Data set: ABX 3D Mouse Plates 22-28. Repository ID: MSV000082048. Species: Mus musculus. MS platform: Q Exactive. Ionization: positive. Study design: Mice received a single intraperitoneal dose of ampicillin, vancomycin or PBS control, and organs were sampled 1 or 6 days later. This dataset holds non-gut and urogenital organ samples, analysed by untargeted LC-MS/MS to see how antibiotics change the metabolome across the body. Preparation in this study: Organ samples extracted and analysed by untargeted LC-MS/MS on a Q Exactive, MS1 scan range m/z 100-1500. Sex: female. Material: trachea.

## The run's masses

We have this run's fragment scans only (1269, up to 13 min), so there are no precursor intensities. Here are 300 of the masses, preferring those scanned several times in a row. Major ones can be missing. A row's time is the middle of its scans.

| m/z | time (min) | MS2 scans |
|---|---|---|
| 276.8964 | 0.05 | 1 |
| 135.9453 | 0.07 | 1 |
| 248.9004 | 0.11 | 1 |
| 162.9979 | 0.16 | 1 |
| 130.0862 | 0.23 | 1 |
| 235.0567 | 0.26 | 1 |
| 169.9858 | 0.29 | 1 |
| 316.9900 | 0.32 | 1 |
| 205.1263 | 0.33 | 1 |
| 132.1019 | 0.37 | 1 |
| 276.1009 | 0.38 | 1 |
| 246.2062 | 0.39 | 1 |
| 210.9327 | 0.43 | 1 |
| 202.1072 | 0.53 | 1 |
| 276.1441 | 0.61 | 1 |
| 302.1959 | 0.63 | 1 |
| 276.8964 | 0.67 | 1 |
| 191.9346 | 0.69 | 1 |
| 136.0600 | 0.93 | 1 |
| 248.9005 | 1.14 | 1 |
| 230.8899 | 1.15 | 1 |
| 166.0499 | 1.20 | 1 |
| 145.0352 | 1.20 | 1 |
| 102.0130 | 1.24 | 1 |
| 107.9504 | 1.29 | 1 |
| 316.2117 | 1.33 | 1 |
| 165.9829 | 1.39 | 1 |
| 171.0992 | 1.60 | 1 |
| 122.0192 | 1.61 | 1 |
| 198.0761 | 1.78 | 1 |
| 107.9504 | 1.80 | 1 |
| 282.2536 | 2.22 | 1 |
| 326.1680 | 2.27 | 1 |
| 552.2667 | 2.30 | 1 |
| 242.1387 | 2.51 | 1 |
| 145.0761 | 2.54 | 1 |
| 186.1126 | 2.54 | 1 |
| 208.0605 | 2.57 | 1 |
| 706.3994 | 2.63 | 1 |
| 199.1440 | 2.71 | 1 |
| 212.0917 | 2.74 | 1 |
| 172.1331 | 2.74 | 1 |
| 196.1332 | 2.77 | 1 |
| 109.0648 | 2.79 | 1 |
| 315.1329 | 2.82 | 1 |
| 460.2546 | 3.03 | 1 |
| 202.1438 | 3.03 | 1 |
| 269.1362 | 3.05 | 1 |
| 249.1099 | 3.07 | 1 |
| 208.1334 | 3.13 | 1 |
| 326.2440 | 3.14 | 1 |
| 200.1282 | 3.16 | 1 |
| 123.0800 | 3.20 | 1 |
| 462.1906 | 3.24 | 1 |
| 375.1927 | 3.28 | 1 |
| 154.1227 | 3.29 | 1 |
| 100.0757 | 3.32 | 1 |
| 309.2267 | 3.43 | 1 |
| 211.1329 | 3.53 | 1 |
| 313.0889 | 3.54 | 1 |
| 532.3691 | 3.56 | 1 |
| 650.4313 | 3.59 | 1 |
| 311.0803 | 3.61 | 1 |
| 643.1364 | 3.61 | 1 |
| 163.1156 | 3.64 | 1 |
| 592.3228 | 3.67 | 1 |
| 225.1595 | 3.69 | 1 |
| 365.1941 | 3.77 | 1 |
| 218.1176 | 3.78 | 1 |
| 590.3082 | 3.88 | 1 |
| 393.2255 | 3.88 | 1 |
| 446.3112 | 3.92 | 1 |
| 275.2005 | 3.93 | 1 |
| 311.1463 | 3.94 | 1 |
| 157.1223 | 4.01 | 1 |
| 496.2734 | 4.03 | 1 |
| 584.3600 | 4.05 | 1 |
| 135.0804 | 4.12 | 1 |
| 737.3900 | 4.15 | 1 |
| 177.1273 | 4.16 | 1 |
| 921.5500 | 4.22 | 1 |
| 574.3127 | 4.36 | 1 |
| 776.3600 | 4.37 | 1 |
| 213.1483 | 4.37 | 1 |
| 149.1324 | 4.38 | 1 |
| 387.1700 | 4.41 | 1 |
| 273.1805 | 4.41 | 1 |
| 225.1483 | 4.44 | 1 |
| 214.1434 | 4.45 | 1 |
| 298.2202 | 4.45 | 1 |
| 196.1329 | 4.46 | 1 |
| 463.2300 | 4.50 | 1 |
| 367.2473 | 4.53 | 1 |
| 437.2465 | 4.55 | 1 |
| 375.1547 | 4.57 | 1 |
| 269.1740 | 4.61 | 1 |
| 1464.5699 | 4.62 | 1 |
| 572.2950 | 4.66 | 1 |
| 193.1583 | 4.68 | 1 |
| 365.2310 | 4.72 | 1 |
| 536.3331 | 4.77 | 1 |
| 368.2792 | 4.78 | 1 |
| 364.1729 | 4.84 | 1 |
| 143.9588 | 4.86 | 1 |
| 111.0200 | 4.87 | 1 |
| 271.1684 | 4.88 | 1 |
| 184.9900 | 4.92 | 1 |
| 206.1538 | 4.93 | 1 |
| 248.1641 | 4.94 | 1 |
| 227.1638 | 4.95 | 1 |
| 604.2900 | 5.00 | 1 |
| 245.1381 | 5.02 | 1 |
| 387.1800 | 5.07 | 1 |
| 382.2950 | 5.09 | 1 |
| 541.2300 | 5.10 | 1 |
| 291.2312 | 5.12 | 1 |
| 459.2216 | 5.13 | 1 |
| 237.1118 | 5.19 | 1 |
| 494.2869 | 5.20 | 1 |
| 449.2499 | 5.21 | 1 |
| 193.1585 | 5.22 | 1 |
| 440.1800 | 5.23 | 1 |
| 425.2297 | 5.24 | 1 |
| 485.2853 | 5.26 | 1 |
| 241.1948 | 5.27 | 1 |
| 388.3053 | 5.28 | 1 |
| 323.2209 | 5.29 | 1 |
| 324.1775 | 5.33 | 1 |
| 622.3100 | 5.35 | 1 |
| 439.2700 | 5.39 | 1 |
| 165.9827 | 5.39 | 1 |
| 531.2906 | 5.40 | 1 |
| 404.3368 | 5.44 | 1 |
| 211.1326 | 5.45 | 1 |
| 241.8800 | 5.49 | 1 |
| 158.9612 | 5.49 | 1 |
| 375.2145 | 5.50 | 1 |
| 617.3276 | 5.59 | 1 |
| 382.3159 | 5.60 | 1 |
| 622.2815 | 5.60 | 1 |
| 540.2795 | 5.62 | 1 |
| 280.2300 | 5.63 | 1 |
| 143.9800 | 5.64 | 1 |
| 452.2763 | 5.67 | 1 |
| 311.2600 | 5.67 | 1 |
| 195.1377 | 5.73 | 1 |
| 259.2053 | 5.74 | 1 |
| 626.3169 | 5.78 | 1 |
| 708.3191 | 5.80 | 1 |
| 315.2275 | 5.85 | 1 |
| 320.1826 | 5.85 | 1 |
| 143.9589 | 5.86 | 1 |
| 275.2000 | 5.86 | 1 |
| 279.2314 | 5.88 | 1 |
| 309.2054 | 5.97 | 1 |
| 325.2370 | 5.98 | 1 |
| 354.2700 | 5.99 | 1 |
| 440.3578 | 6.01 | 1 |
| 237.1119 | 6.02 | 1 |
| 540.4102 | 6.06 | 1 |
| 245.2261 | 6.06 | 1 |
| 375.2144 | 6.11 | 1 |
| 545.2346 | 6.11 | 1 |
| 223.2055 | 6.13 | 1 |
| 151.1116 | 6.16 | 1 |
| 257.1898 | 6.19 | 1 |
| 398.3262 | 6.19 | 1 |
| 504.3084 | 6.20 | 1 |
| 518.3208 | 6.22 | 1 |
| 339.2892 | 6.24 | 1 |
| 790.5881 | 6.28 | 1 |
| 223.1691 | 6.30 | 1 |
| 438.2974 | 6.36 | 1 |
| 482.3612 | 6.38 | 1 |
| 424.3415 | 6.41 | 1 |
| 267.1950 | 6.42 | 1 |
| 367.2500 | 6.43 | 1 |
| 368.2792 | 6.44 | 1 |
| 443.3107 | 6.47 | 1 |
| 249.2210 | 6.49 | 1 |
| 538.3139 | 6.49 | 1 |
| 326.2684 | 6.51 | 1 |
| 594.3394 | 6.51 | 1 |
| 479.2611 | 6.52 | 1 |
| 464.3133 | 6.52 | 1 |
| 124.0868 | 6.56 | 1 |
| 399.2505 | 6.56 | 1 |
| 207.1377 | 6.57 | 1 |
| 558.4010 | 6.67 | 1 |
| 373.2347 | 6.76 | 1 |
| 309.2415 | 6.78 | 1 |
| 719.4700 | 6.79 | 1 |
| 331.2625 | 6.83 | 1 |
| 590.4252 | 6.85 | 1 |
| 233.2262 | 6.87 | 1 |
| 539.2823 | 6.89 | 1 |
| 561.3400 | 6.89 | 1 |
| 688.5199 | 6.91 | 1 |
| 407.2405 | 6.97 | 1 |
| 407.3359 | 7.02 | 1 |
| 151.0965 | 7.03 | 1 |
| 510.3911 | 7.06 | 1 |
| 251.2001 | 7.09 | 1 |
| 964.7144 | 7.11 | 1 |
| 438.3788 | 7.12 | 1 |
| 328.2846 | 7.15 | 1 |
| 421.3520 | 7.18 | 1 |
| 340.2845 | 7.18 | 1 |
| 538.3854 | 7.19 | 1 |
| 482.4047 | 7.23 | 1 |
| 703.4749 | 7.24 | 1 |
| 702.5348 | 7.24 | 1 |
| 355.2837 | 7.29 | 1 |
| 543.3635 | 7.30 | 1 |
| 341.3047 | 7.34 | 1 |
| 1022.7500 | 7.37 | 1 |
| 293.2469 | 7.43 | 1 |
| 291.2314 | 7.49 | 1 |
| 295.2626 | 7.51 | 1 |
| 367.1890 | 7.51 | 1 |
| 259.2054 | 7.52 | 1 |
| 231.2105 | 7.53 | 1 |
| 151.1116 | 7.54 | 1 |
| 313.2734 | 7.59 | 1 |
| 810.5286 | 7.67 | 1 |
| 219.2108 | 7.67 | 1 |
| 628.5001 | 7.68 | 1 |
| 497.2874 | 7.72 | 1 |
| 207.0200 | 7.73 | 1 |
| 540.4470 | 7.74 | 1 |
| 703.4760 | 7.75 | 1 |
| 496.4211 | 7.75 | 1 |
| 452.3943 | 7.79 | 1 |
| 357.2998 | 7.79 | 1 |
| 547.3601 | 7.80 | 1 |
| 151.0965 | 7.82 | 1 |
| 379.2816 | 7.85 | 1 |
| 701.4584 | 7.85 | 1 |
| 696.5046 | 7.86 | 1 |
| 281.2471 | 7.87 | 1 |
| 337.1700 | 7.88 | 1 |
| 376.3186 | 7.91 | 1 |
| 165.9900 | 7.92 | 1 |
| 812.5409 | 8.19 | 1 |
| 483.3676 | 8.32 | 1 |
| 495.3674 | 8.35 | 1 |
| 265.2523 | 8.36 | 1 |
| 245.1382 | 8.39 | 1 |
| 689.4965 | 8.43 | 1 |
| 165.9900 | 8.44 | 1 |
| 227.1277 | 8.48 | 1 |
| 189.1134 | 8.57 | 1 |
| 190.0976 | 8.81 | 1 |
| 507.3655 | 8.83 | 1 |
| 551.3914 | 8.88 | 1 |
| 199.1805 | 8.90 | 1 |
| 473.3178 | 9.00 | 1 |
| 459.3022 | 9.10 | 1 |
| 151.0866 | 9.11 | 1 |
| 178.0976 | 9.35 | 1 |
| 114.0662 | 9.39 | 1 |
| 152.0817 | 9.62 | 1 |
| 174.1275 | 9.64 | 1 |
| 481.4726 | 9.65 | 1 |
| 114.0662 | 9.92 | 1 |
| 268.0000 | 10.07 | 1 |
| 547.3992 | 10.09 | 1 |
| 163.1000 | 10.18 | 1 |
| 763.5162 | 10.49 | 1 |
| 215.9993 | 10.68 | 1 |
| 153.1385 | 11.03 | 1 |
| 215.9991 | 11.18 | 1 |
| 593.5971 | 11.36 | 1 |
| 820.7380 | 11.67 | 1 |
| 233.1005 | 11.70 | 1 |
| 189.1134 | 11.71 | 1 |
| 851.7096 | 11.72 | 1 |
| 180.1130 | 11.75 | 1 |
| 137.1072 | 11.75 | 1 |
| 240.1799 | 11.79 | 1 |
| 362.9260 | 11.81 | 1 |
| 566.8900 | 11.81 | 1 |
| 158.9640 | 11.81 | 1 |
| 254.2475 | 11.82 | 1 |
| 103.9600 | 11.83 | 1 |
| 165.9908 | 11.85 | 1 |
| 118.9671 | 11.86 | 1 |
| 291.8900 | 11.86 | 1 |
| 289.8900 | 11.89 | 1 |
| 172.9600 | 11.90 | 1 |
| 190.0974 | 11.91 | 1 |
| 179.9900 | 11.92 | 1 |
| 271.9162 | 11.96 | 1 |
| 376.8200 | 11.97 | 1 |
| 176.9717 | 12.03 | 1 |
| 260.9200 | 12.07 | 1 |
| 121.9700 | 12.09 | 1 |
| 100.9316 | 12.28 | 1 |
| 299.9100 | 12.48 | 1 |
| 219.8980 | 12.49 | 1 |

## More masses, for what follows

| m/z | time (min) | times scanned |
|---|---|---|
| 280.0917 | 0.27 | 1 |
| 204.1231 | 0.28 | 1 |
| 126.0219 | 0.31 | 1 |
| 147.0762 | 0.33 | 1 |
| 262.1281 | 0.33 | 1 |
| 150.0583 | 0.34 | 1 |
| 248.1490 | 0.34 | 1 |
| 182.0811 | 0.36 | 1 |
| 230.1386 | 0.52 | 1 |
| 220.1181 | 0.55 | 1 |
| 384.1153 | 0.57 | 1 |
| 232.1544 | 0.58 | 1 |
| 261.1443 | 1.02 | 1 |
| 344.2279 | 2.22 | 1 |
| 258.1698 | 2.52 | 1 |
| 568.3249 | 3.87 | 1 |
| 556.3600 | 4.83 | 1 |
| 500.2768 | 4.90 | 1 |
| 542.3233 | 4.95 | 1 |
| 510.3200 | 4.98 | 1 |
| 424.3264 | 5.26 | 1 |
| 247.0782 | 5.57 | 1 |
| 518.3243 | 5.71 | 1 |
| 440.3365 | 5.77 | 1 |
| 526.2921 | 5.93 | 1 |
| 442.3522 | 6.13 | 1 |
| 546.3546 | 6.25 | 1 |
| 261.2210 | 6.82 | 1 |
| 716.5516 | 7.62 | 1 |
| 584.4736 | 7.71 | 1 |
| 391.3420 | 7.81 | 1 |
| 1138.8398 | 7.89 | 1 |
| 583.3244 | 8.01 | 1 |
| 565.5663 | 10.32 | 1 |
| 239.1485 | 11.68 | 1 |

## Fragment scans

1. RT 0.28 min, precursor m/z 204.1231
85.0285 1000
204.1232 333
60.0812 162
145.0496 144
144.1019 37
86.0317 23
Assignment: Acetylcarnitine, C9H18NO4, [M]+, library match (level 2). SMILES CC(=O)OC(CC(=O)O)C[N+](C)(C)C Shorthand CAR 2:0. (Lipids and lipid-like molecules / Fatty Acyls).
Peaks: 204.1232 precursor; 145.0496 C6H9O4+ (piece *CC(CC(=O)O)OC(C)=O); 144.1019 C7H14NO2+ (C2H4O2 lost); 85.0285 C4H5O2+ acylcarnitine marker; 60.0812 C3H10N+ protonated trimethylamine

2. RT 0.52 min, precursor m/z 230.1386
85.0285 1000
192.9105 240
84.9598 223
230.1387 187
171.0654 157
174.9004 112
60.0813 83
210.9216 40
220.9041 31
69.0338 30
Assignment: acylcarnitine; CAR 4:1; C11H19NO4; [M+H]+.
Peaks: 230.1387 precursor; 171.0654 C8H11O4+ (C3H9N lost); 85.0285 C4H5O2+; 60.0813 C3H10N+

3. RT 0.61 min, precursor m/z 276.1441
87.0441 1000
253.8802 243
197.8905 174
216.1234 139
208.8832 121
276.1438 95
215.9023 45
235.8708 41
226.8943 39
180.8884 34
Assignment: [M+H]+ of C12H21NO6, probably 2-[bis(2-acetyloxyethyl)amino]ethyl acetate, CC(=O)OCCN(CCOC(C)=O)CCOC(C)=O. Estimated probability 0.74.
Peaks: 276.1438 precursor; 216.1234 C10H18NO4+ (piece *CCN(CCOC(C)=O)CCOC(C)=O); 87.0441 C4H7O2+ (piece *CCOC(C)=O)
Ranked candidates for C12H21NO6 [M+H]+: 2-[bis(2-acetyloxyethyl)amino]ethyl acetate, CC(=O)OCCN(CCOC(C)=O)CCOC(C)=O 0.74; none of these 0.26

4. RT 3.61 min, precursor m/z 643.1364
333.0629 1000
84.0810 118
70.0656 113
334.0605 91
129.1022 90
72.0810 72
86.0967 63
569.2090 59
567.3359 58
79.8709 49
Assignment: [2M+Na]+ of C12H14N4O4S, probably Sulfadimethoxine, COc1cc(NS(=O)(=O)c2ccc(N)cc2)nc(OC)n1. Estimated probability 0.74. Class: Benzene and substituted derivatives. This ion alone may not settle the call.
Peaks: 129.1022 C6H13N2O+; 86.0967 C5H12N+; 84.0810 C5H10N+; 72.0810 C4H10N+; 70.0656 C4H8N+

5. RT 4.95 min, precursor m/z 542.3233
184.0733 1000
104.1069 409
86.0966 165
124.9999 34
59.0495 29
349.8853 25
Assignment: lysophosphatidylcholine; LPC 20:5; C28H48NO7P; [M+H]+.
Peaks: 184.0733 C5H15NO4P+; 104.1069 C5H14NO+; 86.0966 C5H12N+

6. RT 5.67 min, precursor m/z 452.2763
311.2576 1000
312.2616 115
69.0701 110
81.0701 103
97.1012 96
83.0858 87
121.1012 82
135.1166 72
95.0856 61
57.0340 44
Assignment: [M+H]+ of LPE 16:1, C21H42NO7P (rule-based lipid annotation).
Peaks: 311.2576 C19H35O3+; 135.1166 C10H15+; 121.1012 C9H13+; 97.1012 C7H13+; 95.0856 C7H11+; 83.0858 C6H11+; 81.0701 C6H9+; 69.0701 C5H9+; 57.0340 C3H5O+

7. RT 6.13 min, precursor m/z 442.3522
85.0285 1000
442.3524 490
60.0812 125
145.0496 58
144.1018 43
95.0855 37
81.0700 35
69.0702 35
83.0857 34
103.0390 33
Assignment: Fragments are those of a acylcarnitine. Mass fits CAR 18:1;O, C25H47NO5, as [M+H]+.
Peaks: 442.3524 precursor; 145.0496 C6H9O4+; 144.1018 C7H14NO2+; 85.0285 C4H5O2+; 60.0812 C3H10N+

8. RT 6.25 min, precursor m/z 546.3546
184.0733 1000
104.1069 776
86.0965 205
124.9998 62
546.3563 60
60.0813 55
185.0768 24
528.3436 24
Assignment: Fragments are those of a lysophosphatidylcholine. Mass fits LPC 20:3, C28H52NO7P, as [M+H]+.
Peaks: 546.3563 precursor; 184.0733 C5H15NO4P+; 124.9998 C2H6O4P+; 104.1069 C5H14NO+; 86.0965 C5H12N+; 60.0813 C3H10N+

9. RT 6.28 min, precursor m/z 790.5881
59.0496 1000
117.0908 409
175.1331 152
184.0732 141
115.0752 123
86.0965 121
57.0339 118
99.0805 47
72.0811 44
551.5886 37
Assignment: [M+NH4]+ of C39H80O14, probably CC(O)COC(C)COC(C)COC(C)COC(C)COC(C)COC(C)COC(C)COC(C)COC(C)COC(C)COC(C)COC(C)CO. Estimated probability 0.75. Class: Organooxygen compounds.
Peaks: 175.1331 C9H19O3+; 117.0908 C6H13O2+; 115.0752 C6H11O2+; 99.0805 C6H11O+; 59.0496 C3H7O+; 57.0339 C3H5O+
Ranked candidates for C39H80O14 [M+NH4]+: CC(O)COC(C)COC(C)COC(C)COC(C)COC(C)COC(C)COC(C)COC(C)COC(C)COC(C)COC(C)COC(C)CO 0.75; none of these 0.25

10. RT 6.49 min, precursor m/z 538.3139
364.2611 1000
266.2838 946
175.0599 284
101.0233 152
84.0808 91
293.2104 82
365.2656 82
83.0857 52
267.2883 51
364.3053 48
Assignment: Tentatively the lipid PE O-20:2;O2 (C25H48NO9P, [M+H]+). Estimated probability 0.75.
Peaks: 364.3053 C19H42NO5+; 364.2611 C18H39NO4P+; 293.2104 C18H29O3+; 266.2838 C18H36N+; 175.0599 C7H11O5+; 101.0233 C4H5O3+; 84.0808 C5H10N+; 83.0857 C6H11+

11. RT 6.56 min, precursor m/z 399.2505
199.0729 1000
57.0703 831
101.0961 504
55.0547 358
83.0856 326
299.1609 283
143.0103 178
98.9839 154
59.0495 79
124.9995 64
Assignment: C18H39O7P, seen as [M+H]+; assigned to Tri(butoxyethyl)phosphate, CCCCOCCOP(=O)(OCCOCCCC)OCCOCCCC. Estimated probability 0.97. Class: Organic phosphoric acids and derivatives.
Peaks: 299.1609 C12H28O6P+ (piece *OP(=O)(OCCOCCCC)OCCOCCCC); 199.0729 C6H16O5P+; 143.0103 C2H8O5P+; 124.9995 C2H6O4P+; 101.0961 C6H13O+ (piece *CCOCCCC); 98.9839 H4O4P+; 83.0856 C6H11+; 59.0495 C3H7O+; 57.0703 C4H9+ (piece *CCCC); 55.0547 C4H7+
Ranked candidates for C18H39O7P [M+H]+: Tri(butoxyethyl)phosphate, CCCCOCCOP(=O)(OCCOCCCC)OCCOCCCC 0.97; none of these 0.03

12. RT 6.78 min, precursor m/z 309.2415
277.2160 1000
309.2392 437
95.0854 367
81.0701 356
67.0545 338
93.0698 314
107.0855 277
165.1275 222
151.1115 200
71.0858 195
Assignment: Tentatively the lipid FA 18:3;O methyl ester (C19H32O3, [M+H]+). Estimated probability 0.63.
Peaks: 309.2392 precursor; 277.2160 C18H29O2+ (CH4O lost); 165.1275 C11H17O+; 151.1115 C10H15O+; 107.0855 C8H11+; 95.0854 C7H11+; 93.0698 C7H9+; 81.0701 C6H9+; 71.0858 C5H11+; 67.0545 C5H7+

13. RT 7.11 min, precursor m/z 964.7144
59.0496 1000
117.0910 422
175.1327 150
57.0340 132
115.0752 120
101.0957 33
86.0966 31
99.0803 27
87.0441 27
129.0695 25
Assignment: [M+NH4]+ of C48H98O17, probably CC(O)COC(C)COC(C)COC(C)COC(C)COC(C)COC(C)COC(C)COC(C)COC(C)COC(C)COC(C)COC(C)COC(C)COC(C)COC(C)CO. Estimated probability 0.73. Class: Organooxygen compounds.
Peaks: 175.1327 C9H19O3+; 117.0910 C6H13O2+; 115.0752 C6H11O2+; 59.0496 C3H7O+; 57.0340 C3H5O+
Ranked candidates for C48H98O17 [M+NH4]+: CC(O)COC(C)COC(C)COC(C)COC(C)COC(C)COC(C)COC(C)COC(C)COC(C)COC(C)COC(C)COC(C)COC(C)COC(C)COC(C)CO 0.73; none of these 0.27

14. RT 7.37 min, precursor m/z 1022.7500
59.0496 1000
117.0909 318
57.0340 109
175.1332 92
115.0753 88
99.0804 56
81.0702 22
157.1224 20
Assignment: [M+NH4]+ of C51H104O18; best candidate, uncertain: CC(O)COC(C)COC(C)COC(C)COC(C)COC(C)COC(C)COC(C)COC(C)COC(C)COC(C)COC(C)COC(C)COC(C)COC(C)COC(C)COC(C)CO. Estimated probability 0.68.
Peaks: 175.1332 C9H19O3+; 117.0909 C6H13O2+; 115.0753 C6H11O2+; 99.0804 C6H11O+; 59.0496 C3H7O+; 57.0340 C3H5O+
Ranked candidates for C51H104O18 [M+NH4]+: CC(O)COC(C)COC(C)COC(C)COC(C)COC(C)COC(C)COC(C)COC(C)COC(C)COC(C)COC(C)COC(C)COC(C)COC(C)COC(C)COC(C)CO 0.68; none of these 0.32

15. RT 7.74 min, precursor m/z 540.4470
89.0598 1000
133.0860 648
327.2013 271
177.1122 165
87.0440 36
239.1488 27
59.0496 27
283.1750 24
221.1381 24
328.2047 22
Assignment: Tentatively CCCCCCCCCCCCCCOCCOCCOCCOCCOCCOCCOCCO or a related isomer (C28H58O8, [M+NH4]+). Estimated probability 0.61. Class: Organooxygen compounds.
Peaks: 327.2013 C14H31O8+

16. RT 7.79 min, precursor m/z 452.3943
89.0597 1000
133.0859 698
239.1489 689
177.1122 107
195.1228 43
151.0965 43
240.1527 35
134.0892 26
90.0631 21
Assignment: [M+NH4]+ of C24H50O6; probably CCCCCCCCCCCCCCOCCOCCOCCOCCOCCO or a near isomer. Estimated probability 0.75. Class: Organooxygen compounds.
Peaks: 239.1489 C10H23O6+; 195.1228 C8H19O5+; 151.0965 C6H15O4+

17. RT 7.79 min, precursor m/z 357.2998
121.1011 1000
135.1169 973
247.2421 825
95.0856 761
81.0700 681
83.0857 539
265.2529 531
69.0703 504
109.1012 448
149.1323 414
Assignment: Tentatively the lipid MG 18:1 (C21H40O4, [M+H]+). Estimated probability 0.51.
Peaks: 265.2529 C18H33O+ (C3H8O3 lost); 247.2421 C18H31+; 149.1323 C11H17+; 135.1169 C10H15+; 121.1011 C9H13+; 109.1012 C8H13+; 95.0856 C7H11+; 83.0857 C6H11+; 81.0700 C6H9+; 69.0703 C5H9+

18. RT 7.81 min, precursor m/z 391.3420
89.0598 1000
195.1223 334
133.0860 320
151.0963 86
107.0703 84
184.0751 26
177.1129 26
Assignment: [M+H]+ of C22H46O5; probably 2-[2-[2-(2-tetradecoxyethoxy)ethoxy]ethoxy]ethanol, CCCCCCCCCCCCCCOCCOCCOCCOCCO or a near isomer. Estimated probability 0.72. Class: Organooxygen compounds.
Peaks: 195.1223 C8H19O5+; 151.0963 C6H15O4+; 107.0703 C4H11O3+

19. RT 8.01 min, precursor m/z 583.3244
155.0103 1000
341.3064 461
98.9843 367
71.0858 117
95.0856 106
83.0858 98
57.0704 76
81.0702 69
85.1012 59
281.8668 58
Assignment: Likely the lipid LPI 18:0 (C27H53O12P, [M+H-H2O]+). Estimated probability 0.81.
Peaks: 341.3064 C21H41O3+; 155.0103 C3H8O5P+; 98.9843 H4O4P+; 95.0856 C7H11+; 85.1012 C6H13+; 83.0858 C6H11+; 81.0702 C6H9+; 71.0858 C5H11+; 57.0704 C4H9+

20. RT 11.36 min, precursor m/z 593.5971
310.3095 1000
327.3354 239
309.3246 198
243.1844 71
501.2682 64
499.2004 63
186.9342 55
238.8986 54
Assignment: [M+H]+ of C38H76N2O2; probably CCCCCCCCCCCCCCCCCC(=O)NCCNC(=O)CCCCCCCCCCCCCCCCC or a near isomer. Estimated probability 0.73. Class: Fatty Acyls.
Peaks: 310.3095 C20H40NO+

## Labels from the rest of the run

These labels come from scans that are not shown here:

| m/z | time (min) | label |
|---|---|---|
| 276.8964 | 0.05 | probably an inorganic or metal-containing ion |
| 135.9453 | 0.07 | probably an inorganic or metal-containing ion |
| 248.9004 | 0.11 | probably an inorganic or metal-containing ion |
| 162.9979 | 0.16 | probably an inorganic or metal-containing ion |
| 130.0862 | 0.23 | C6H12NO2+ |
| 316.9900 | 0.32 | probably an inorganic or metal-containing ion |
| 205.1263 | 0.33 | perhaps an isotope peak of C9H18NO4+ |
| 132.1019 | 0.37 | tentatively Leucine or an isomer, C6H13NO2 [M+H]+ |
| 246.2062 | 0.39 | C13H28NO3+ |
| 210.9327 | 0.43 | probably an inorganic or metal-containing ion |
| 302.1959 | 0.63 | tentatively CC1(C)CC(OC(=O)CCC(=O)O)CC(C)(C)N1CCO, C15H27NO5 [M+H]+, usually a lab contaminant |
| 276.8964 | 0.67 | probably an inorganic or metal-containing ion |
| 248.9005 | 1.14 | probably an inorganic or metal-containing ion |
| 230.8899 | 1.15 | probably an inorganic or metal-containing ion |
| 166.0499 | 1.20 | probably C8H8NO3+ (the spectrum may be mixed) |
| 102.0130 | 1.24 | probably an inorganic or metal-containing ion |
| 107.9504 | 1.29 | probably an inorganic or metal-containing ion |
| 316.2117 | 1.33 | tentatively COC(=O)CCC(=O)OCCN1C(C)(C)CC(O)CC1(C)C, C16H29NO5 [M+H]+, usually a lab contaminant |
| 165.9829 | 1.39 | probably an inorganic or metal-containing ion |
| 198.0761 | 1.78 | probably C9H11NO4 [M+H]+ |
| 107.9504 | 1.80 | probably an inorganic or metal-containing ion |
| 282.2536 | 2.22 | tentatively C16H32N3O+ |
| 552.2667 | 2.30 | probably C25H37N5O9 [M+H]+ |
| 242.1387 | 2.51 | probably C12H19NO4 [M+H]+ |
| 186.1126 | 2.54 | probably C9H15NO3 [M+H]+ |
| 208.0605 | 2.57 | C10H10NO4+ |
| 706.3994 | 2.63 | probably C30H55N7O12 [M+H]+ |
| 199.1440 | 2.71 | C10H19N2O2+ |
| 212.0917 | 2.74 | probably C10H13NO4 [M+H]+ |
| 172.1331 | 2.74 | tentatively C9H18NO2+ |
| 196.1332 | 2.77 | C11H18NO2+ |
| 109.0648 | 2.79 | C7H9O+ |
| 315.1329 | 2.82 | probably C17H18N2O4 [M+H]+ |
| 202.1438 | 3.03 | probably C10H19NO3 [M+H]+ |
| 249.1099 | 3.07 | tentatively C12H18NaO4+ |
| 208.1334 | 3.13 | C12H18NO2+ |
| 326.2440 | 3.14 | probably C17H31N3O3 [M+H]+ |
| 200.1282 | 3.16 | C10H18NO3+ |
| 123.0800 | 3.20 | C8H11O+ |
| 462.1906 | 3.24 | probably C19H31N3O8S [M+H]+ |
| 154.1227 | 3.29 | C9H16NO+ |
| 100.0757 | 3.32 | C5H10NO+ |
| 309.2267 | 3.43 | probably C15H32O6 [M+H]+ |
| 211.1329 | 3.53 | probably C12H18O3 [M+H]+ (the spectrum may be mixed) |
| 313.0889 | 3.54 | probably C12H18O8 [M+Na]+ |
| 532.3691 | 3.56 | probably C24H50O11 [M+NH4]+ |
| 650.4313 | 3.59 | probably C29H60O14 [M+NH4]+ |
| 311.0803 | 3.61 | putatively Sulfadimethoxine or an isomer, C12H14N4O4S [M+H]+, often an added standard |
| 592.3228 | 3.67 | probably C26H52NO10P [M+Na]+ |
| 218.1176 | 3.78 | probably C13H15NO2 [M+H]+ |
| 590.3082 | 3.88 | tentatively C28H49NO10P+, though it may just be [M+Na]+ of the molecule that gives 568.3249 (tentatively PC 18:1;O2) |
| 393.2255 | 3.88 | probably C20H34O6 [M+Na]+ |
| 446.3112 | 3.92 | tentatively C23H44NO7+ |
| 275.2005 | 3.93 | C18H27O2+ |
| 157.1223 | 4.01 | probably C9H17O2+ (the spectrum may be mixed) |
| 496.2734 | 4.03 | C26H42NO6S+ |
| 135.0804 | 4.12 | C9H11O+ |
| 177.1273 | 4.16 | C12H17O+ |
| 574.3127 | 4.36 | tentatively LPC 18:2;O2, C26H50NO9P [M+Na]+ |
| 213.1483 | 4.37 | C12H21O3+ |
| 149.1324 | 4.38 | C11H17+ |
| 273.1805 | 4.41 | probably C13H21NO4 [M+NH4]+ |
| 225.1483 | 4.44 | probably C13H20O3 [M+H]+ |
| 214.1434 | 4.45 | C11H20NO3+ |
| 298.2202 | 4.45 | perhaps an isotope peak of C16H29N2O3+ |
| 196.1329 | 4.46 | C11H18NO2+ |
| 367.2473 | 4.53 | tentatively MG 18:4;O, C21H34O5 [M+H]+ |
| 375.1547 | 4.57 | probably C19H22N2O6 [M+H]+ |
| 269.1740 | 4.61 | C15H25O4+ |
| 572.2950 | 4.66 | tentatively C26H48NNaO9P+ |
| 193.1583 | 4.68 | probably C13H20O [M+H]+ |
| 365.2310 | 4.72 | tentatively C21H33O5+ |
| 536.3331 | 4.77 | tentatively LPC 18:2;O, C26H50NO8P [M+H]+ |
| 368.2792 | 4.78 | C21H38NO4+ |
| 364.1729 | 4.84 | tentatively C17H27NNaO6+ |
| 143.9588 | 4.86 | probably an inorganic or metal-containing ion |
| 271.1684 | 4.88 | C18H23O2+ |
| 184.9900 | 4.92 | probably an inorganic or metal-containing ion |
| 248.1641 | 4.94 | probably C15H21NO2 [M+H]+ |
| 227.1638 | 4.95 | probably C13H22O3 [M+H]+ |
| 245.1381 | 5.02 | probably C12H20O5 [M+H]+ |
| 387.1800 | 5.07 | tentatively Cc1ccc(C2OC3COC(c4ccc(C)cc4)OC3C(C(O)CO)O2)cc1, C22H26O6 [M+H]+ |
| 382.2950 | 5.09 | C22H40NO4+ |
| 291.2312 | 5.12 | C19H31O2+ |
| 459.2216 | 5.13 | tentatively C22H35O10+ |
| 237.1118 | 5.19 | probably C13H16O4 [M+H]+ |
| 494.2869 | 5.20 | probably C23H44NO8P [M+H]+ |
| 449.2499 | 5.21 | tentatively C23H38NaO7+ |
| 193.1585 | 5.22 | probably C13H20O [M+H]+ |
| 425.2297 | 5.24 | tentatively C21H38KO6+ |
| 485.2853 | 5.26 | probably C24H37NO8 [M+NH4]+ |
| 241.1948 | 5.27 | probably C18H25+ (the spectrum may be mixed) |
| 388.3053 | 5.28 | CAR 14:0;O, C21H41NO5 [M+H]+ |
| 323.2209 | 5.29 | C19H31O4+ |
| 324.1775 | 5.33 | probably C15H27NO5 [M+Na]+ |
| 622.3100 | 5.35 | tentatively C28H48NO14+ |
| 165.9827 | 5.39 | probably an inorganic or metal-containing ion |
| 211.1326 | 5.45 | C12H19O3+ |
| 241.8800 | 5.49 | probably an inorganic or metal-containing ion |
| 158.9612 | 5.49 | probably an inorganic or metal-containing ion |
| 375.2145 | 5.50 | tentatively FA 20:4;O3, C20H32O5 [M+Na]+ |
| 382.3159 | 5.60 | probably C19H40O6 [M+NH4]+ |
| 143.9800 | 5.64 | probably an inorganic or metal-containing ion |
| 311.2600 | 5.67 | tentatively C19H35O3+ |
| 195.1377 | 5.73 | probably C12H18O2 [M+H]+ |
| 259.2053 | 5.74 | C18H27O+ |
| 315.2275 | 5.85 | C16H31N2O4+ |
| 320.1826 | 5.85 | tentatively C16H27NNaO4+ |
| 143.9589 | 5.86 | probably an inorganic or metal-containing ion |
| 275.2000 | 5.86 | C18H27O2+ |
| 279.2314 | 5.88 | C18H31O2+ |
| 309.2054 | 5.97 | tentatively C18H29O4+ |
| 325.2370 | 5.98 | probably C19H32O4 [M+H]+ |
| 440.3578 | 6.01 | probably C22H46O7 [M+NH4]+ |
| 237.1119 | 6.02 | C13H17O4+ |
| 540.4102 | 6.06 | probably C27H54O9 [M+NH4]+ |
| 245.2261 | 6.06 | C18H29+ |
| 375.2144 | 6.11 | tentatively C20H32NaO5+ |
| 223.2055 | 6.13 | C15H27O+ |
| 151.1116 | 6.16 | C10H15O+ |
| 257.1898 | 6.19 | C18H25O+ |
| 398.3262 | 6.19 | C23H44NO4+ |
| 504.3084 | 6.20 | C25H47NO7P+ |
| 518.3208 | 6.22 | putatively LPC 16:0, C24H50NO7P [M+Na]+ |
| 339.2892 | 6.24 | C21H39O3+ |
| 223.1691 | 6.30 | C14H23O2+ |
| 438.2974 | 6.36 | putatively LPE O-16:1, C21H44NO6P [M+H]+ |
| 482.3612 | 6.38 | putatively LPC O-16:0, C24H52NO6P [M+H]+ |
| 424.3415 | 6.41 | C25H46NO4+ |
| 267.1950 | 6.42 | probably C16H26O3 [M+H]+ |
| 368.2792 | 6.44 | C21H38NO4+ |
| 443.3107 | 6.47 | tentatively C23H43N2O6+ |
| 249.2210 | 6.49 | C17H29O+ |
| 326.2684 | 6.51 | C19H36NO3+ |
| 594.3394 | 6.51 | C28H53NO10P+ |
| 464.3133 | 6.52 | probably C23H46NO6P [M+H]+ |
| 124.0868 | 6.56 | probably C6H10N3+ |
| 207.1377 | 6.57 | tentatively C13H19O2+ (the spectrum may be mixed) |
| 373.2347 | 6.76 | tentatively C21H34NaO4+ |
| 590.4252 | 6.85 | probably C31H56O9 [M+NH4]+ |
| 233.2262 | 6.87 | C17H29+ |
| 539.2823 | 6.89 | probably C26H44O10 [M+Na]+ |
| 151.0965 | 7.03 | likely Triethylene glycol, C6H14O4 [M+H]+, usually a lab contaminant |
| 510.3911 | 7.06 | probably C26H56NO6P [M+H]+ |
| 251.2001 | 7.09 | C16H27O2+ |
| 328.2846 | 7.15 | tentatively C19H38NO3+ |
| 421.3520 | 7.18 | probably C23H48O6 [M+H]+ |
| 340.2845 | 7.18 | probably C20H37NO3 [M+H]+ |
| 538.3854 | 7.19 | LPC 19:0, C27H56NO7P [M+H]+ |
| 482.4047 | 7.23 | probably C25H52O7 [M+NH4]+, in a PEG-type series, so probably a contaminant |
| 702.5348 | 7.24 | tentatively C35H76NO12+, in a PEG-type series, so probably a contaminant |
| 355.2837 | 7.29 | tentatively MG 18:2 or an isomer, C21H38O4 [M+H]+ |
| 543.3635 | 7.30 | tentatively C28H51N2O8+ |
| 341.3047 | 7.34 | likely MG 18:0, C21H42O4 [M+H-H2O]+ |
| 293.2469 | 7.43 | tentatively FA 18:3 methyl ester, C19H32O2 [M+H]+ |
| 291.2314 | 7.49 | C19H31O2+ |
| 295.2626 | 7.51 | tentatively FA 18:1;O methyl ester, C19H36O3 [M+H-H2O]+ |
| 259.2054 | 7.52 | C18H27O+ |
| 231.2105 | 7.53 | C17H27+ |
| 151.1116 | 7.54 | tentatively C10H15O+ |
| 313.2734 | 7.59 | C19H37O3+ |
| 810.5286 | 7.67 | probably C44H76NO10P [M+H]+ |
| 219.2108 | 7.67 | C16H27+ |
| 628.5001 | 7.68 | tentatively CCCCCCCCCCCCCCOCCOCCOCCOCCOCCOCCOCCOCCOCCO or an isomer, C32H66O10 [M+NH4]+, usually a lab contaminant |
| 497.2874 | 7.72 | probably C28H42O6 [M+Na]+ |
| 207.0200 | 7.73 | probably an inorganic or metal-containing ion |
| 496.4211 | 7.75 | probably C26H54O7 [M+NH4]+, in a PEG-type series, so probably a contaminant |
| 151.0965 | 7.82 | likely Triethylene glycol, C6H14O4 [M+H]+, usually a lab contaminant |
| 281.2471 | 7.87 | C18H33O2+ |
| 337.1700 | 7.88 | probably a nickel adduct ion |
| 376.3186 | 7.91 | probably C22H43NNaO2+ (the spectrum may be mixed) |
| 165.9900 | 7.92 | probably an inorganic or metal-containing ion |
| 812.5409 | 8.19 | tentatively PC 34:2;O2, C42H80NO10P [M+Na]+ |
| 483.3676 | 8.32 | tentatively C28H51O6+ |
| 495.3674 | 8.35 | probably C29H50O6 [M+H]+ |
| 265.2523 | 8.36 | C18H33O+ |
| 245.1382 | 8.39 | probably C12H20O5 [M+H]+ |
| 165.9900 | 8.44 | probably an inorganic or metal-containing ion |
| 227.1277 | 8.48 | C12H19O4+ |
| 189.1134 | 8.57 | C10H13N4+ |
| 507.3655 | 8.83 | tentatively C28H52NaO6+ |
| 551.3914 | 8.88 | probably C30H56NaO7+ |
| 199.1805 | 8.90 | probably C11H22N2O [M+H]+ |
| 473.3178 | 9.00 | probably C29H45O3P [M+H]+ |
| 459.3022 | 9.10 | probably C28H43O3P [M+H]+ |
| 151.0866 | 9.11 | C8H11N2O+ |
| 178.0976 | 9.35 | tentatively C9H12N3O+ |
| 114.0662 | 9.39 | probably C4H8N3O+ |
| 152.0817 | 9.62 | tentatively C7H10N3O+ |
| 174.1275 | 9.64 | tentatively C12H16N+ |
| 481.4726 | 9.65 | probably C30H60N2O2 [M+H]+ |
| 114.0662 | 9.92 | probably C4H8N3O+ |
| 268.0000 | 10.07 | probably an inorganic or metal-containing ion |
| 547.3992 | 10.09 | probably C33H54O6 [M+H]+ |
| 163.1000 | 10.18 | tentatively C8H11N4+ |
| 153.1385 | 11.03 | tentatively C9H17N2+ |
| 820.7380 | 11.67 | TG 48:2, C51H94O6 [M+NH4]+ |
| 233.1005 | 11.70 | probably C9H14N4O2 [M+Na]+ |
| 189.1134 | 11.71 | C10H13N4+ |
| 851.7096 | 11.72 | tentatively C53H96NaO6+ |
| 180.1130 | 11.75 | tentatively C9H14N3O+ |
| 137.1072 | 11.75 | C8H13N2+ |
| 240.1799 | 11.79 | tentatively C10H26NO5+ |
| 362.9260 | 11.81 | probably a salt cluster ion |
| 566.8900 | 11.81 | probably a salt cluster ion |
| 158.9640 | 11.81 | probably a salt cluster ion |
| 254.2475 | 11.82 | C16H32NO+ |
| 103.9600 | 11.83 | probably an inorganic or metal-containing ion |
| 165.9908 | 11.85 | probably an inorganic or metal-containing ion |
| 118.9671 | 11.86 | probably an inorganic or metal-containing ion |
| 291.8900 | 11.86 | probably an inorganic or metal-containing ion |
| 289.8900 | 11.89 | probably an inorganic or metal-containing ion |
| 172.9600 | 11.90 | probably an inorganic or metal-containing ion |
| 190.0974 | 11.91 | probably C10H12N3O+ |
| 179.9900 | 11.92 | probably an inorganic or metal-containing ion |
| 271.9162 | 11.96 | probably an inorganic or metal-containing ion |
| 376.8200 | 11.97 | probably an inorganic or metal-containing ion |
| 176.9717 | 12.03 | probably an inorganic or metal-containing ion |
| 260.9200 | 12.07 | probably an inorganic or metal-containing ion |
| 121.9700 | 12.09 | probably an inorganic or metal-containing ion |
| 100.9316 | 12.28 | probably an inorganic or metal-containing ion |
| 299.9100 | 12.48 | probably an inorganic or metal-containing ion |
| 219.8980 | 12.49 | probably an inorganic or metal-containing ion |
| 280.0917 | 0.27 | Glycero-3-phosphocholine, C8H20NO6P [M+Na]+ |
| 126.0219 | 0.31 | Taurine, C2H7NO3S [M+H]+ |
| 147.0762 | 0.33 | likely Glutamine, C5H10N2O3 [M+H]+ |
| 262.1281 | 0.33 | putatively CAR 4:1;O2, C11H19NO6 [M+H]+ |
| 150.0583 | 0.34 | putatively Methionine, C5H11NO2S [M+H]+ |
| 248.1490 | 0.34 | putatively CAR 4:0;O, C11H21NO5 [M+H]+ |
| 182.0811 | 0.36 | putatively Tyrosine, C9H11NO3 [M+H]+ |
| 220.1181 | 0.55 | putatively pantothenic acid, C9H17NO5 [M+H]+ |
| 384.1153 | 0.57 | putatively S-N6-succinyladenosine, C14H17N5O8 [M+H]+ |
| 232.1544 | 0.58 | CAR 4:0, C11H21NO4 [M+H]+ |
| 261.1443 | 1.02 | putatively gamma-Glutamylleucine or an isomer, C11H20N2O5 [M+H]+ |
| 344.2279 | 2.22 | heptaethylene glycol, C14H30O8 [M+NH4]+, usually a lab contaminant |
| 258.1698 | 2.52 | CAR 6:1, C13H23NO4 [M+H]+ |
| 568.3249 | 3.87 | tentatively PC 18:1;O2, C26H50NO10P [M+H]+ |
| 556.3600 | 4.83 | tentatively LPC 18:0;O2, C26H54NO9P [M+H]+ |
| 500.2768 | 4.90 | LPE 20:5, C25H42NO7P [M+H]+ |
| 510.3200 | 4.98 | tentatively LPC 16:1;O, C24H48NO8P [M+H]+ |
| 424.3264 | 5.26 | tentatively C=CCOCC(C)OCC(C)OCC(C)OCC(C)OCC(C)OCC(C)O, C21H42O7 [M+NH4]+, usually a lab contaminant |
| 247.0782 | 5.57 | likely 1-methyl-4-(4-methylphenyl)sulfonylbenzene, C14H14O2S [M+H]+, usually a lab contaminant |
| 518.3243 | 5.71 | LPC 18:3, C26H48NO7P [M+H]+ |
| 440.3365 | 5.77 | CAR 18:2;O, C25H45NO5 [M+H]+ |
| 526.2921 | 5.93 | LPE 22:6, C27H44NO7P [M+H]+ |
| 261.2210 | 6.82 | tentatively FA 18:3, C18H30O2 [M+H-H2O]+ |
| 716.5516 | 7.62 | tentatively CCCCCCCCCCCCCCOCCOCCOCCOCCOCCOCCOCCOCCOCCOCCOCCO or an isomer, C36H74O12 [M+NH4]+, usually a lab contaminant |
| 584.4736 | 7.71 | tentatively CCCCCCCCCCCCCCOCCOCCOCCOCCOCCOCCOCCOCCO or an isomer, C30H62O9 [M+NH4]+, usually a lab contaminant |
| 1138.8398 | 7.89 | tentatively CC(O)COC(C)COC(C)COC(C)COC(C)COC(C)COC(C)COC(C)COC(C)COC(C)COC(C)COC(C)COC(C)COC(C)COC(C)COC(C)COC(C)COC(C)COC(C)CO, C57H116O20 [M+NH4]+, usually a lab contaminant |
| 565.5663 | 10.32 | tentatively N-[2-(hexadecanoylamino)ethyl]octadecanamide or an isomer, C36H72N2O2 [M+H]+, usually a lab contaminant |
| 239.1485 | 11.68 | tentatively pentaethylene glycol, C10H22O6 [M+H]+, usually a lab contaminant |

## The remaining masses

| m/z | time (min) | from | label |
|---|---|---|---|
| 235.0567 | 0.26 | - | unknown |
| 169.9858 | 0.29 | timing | probably [M+2Na-H]+ of the molecule that gives 126.0219 (Taurine) |
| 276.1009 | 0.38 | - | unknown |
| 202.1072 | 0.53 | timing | probably [M+H-H2O]+ of the molecule that gives 220.1181 (putatively pantothenic acid) |
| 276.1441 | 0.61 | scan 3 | likely 2-[bis(2-acetyloxyethyl)amino]ethyl acetate, C12H21NO6 [M+H]+, usually a lab contaminant |
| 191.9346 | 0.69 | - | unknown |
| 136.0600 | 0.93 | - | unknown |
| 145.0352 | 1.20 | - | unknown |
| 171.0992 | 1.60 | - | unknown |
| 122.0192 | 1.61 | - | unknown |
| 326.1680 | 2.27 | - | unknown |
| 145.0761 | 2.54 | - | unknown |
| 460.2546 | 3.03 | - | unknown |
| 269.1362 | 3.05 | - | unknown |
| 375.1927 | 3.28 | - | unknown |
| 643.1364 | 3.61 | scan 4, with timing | probably [2M+Na]+ of the molecule that gives 311.0803 (putatively Sulfadimethoxine or an isomer), often an added standard |
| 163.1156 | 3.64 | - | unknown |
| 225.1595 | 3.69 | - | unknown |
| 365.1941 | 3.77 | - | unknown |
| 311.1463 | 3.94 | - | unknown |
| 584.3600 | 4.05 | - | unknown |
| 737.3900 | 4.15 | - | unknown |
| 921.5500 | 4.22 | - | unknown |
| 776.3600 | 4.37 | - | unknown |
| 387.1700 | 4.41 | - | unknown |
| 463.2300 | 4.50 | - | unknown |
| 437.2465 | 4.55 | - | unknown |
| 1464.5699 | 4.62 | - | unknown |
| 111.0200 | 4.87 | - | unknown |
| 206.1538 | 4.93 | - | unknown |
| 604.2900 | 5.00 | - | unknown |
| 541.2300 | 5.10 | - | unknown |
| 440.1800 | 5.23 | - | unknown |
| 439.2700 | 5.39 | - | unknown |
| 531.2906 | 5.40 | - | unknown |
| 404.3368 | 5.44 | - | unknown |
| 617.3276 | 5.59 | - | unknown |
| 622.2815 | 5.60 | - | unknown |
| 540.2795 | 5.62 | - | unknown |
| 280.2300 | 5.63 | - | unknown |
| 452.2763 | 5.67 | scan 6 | LPE 16:1, C21H42NO7P [M+H]+ |
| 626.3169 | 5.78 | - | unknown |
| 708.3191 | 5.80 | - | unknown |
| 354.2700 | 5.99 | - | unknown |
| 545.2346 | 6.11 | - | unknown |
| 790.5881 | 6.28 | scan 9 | likely CC(O)COC(C)COC(C)COC(C)COC(C)COC(C)COC(C)COC(C)COC(C)COC(C)COC(C)COC(C)COC(C)CO, C39H80O14 [M+NH4]+, usually a lab contaminant |
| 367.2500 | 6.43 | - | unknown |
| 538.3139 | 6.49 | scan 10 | tentatively PE O-20:2;O2, C25H48NO9P [M+H]+ |
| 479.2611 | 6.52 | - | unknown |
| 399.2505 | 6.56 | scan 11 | Tri(butoxyethyl)phosphate, C18H39O7P [M+H]+, usually a lab contaminant |
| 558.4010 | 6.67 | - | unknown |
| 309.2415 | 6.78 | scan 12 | tentatively FA 18:3;O methyl ester, C19H32O3 [M+H]+ |
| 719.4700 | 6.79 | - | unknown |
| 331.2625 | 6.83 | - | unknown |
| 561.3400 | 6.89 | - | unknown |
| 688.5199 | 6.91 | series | likely an ethoxylated polymer, in a series with steps of C2H4O |
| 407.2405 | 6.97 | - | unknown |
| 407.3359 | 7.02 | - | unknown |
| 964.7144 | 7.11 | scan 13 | likely CC(O)COC(C)COC(C)COC(C)COC(C)COC(C)COC(C)COC(C)COC(C)COC(C)COC(C)COC(C)COC(C)COC(C)COC(C)COC(C)CO, C48H98O17 [M+NH4]+, usually a lab contaminant |
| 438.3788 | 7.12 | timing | probably [M+NH4]+ of the molecule that gives 421.3520 (C23H48O6) |
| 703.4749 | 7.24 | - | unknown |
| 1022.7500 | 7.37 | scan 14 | tentatively CC(O)COC(C)COC(C)COC(C)COC(C)COC(C)COC(C)COC(C)COC(C)COC(C)COC(C)COC(C)COC(C)COC(C)COC(C)COC(C)COC(C)CO, C51H104O18 [M+NH4]+, usually a lab contaminant |
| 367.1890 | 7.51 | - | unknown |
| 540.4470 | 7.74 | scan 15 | tentatively CCCCCCCCCCCCCCOCCOCCOCCOCCOCCOCCOCCO or an isomer, C28H58O8 [M+NH4]+, usually a lab contaminant |
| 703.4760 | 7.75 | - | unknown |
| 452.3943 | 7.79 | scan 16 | likely CCCCCCCCCCCCCCOCCOCCOCCOCCOCCO or an isomer, C24H50O6 [M+NH4]+, usually a lab contaminant |
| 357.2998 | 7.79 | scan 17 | tentatively MG 18:1, C21H40O4 [M+H]+ |
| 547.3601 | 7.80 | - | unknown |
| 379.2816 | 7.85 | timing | probably [M+Na]+ of the molecule that gives 357.2998 (tentatively MG 18:1) |
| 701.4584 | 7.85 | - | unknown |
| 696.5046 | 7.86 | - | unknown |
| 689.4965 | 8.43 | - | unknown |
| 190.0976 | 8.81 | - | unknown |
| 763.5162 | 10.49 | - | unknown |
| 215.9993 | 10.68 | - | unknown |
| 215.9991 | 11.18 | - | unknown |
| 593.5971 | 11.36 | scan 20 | likely CCCCCCCCCCCCCCCCCC(=O)NCCNC(=O)CCCCCCCCCCCCCCCCC or an isomer, C38H76N2O2 [M+H]+, usually a lab contaminant |
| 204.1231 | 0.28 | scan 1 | putatively Acetylcarnitine, C9H18NO4 [M]+ |
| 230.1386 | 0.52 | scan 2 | CAR 4:1, C11H19NO4 [M+H]+ |
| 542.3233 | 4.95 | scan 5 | LPC 20:5, C28H48NO7P [M+H]+ |
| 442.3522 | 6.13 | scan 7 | CAR 18:1;O, C25H47NO5 [M+H]+ |
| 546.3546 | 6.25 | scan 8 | LPC 20:3, C28H52NO7P [M+H]+ |
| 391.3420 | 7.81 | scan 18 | likely 2-[2-[2-(2-tetradecoxyethoxy)ethoxy]ethoxy]ethanol or an isomer, C22H46O5 [M+H]+, usually a lab contaminant |
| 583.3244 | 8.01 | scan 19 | likely LPI 18:0, C27H53O12P [M+H-H2O]+ |

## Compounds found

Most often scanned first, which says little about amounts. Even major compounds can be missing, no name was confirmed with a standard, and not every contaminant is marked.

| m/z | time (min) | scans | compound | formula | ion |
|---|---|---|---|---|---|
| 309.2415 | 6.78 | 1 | tentatively FA 18:3;O methyl ester | C19H32O3 | [M+H]+ |
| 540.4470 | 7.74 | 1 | tentatively CCCCCCCCCCCCCCOCCOCCOCCOCCOCCOCCOCCO or an isomer, usually a lab contaminant | C28H58O8 | [M+NH4]+ |
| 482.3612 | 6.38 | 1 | putatively LPC O-16:0 | C24H52NO6P | [M+H]+ |
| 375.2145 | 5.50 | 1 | tentatively FA 20:4;O3 | C20H32O5 | [M+Na]+ |
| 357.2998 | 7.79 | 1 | tentatively MG 18:1 | C21H40O4 | [M+H]+ |
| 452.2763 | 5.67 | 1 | LPE 16:1 | C21H42NO7P | [M+H]+ |
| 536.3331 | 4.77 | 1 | tentatively LPC 18:2;O | C26H50NO8P | [M+H]+ |
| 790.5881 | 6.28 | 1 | likely CC(O)COC(C)COC(C)COC(C)COC(C)COC(C)COC(C)COC(C)COC(C)COC(C)COC(C)COC(C)COC(C)CO, usually a lab contaminant | C39H80O14 | [M+NH4]+ |
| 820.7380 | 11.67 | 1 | TG 48:2 | C51H94O6 | [M+NH4]+ |
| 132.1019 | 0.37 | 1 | tentatively Leucine or an isomer | C6H13NO2 | [M+H]+ |
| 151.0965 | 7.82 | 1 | likely Triethylene glycol, usually a lab contaminant | C6H14O4 | [M+H]+ |
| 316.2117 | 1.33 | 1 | tentatively COC(=O)CCC(=O)OCCN1C(C)(C)CC(O)CC1(C)C, usually a lab contaminant | C16H29NO5 | [M+H]+ |
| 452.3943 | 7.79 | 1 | likely CCCCCCCCCCCCCCOCCOCCOCCOCCOCCO or an isomer, usually a lab contaminant | C24H50O6 | [M+NH4]+ |
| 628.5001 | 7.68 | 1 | tentatively CCCCCCCCCCCCCCOCCOCCOCCOCCOCCOCCOCCOCCOCCO or an isomer, usually a lab contaminant | C32H66O10 | [M+NH4]+ |
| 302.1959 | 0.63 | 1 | tentatively CC1(C)CC(OC(=O)CCC(=O)O)CC(C)(C)N1CCO, usually a lab contaminant | C15H27NO5 | [M+H]+ |
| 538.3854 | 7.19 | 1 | LPC 19:0 | C27H56NO7P | [M+H]+ |
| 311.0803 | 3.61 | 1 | putatively Sulfadimethoxine or an isomer, often an added standard | C12H14N4O4S | [M+H]+ |
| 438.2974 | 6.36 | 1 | putatively LPE O-16:1 | C21H44NO6P | [M+H]+ |
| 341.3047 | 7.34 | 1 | likely MG 18:0 | C21H42O4 | [M+H-H2O]+ |
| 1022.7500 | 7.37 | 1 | tentatively CC(O)COC(C)COC(C)COC(C)COC(C)COC(C)COC(C)COC(C)COC(C)COC(C)COC(C)COC(C)COC(C)COC(C)COC(C)COC(C)COC(C)CO, usually a lab contaminant | C51H104O18 | [M+NH4]+ |
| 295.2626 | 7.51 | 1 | tentatively FA 18:1;O methyl ester | C19H36O3 | [M+H-H2O]+ |
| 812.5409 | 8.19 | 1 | tentatively PC 34:2;O2 | C42H80NO10P | [M+Na]+ |
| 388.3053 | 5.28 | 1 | CAR 14:0;O | C21H41NO5 | [M+H]+ |
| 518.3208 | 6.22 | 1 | putatively LPC 16:0 | C24H50NO7P | [M+Na]+ |
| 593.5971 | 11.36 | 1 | likely CCCCCCCCCCCCCCCCCC(=O)NCCNC(=O)CCCCCCCCCCCCCCCCC or an isomer, usually a lab contaminant | C38H76N2O2 | [M+H]+ |
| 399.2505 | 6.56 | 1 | Tri(butoxyethyl)phosphate, usually a lab contaminant | C18H39O7P | [M+H]+ |
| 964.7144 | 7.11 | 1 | likely CC(O)COC(C)COC(C)COC(C)COC(C)COC(C)COC(C)COC(C)COC(C)COC(C)COC(C)COC(C)COC(C)COC(C)COC(C)COC(C)CO, usually a lab contaminant | C48H98O17 | [M+NH4]+ |
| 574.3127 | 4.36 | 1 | tentatively LPC 18:2;O2 | C26H50NO9P | [M+Na]+ |
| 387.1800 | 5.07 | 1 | tentatively Cc1ccc(C2OC3COC(c4ccc(C)cc4)OC3C(C(O)CO)O2)cc1 | C22H26O6 | [M+H]+ |
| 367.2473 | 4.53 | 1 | tentatively MG 18:4;O | C21H34O5 | [M+H]+ |
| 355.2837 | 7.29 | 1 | tentatively MG 18:2 or an isomer | C21H38O4 | [M+H]+ |
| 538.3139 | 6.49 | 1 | tentatively PE O-20:2;O2 | C25H48NO9P | [M+H]+ |
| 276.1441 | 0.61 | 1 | likely 2-[bis(2-acetyloxyethyl)amino]ethyl acetate, usually a lab contaminant | C12H21NO6 | [M+H]+ |
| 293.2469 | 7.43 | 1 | tentatively FA 18:3 methyl ester | C19H32O2 | [M+H]+ |
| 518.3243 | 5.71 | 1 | LPC 18:3 | C26H48NO7P | [M+H]+ |
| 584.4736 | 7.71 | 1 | tentatively CCCCCCCCCCCCCCOCCOCCOCCOCCOCCOCCOCCOCCO or an isomer, usually a lab contaminant | C30H62O9 | [M+NH4]+ |
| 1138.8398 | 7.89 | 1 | tentatively CC(O)COC(C)COC(C)COC(C)COC(C)COC(C)COC(C)COC(C)COC(C)COC(C)COC(C)COC(C)COC(C)COC(C)COC(C)COC(C)COC(C)COC(C)COC(C)CO, usually a lab contaminant | C57H116O20 | [M+NH4]+ |
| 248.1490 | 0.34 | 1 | putatively CAR 4:0;O | C11H21NO5 | [M+H]+ |
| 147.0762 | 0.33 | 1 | likely Glutamine | C5H10N2O3 | [M+H]+ |
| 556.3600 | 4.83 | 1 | tentatively LPC 18:0;O2 | C26H54NO9P | [M+H]+ |
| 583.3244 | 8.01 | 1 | likely LPI 18:0 | C27H53O12P | [M+H-H2O]+ |
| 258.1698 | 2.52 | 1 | CAR 6:1 | C13H23NO4 | [M+H]+ |
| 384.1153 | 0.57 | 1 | putatively S-N6-succinyladenosine | C14H17N5O8 | [M+H]+ |
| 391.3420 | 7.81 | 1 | likely 2-[2-[2-(2-tetradecoxyethoxy)ethoxy]ethoxy]ethanol or an isomer, usually a lab contaminant | C22H46O5 | [M+H]+ |
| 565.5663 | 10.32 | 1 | tentatively N-[2-(hexadecanoylamino)ethyl]octadecanamide or an isomer, usually a lab contaminant | C36H72N2O2 | [M+H]+ |
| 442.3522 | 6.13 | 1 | CAR 18:1;O | C25H47NO5 | [M+H]+ |
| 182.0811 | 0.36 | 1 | putatively Tyrosine | C9H11NO3 | [M+H]+ |
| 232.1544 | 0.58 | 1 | CAR 4:0 | C11H21NO4 | [M+H]+ |
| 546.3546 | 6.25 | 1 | LPC 20:3 | C28H52NO7P | [M+H]+ |
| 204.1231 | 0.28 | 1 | putatively Acetylcarnitine | C9H18NO4 | [M]+ |
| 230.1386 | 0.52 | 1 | CAR 4:1 | C11H19NO4 | [M+H]+ |
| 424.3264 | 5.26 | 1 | tentatively C=CCOCC(C)OCC(C)OCC(C)OCC(C)OCC(C)OCC(C)O, usually a lab contaminant | C21H42O7 | [M+NH4]+ |
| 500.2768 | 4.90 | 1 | LPE 20:5 | C25H42NO7P | [M+H]+ |
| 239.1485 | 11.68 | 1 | tentatively pentaethylene glycol, usually a lab contaminant | C10H22O6 | [M+H]+ |
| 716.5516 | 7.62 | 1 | tentatively CCCCCCCCCCCCCCOCCOCCOCCOCCOCCOCCOCCOCCOCCOCCOCCO or an isomer, usually a lab contaminant | C36H74O12 | [M+NH4]+ |
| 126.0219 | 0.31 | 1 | Taurine | C2H7NO3S | [M+H]+ |
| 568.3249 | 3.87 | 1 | tentatively PC 18:1;O2 | C26H50NO10P | [M+H]+ |
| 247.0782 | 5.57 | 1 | likely 1-methyl-4-(4-methylphenyl)sulfonylbenzene, usually a lab contaminant | C14H14O2S | [M+H]+ |
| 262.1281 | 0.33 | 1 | putatively CAR 4:1;O2 | C11H19NO6 | [M+H]+ |
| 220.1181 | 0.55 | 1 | putatively pantothenic acid | C9H17NO5 | [M+H]+ |
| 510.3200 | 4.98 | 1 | tentatively LPC 16:1;O | C24H48NO8P | [M+H]+ |
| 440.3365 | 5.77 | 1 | CAR 18:2;O | C25H45NO5 | [M+H]+ |
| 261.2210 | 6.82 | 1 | tentatively FA 18:3 | C18H30O2 | [M+H-H2O]+ |
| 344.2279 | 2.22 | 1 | heptaethylene glycol, usually a lab contaminant | C14H30O8 | [M+NH4]+ |
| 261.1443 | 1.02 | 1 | putatively gamma-Glutamylleucine or an isomer | C11H20N2O5 | [M+H]+ |
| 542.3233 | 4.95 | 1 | LPC 20:5 | C28H48NO7P | [M+H]+ |
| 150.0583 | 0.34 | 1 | putatively Methionine | C5H11NO2S | [M+H]+ |
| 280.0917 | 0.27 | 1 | Glycero-3-phosphocholine | C8H20NO6P | [M+Na]+ |
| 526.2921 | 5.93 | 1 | LPE 22:6 | C27H44NO7P | [M+H]+ |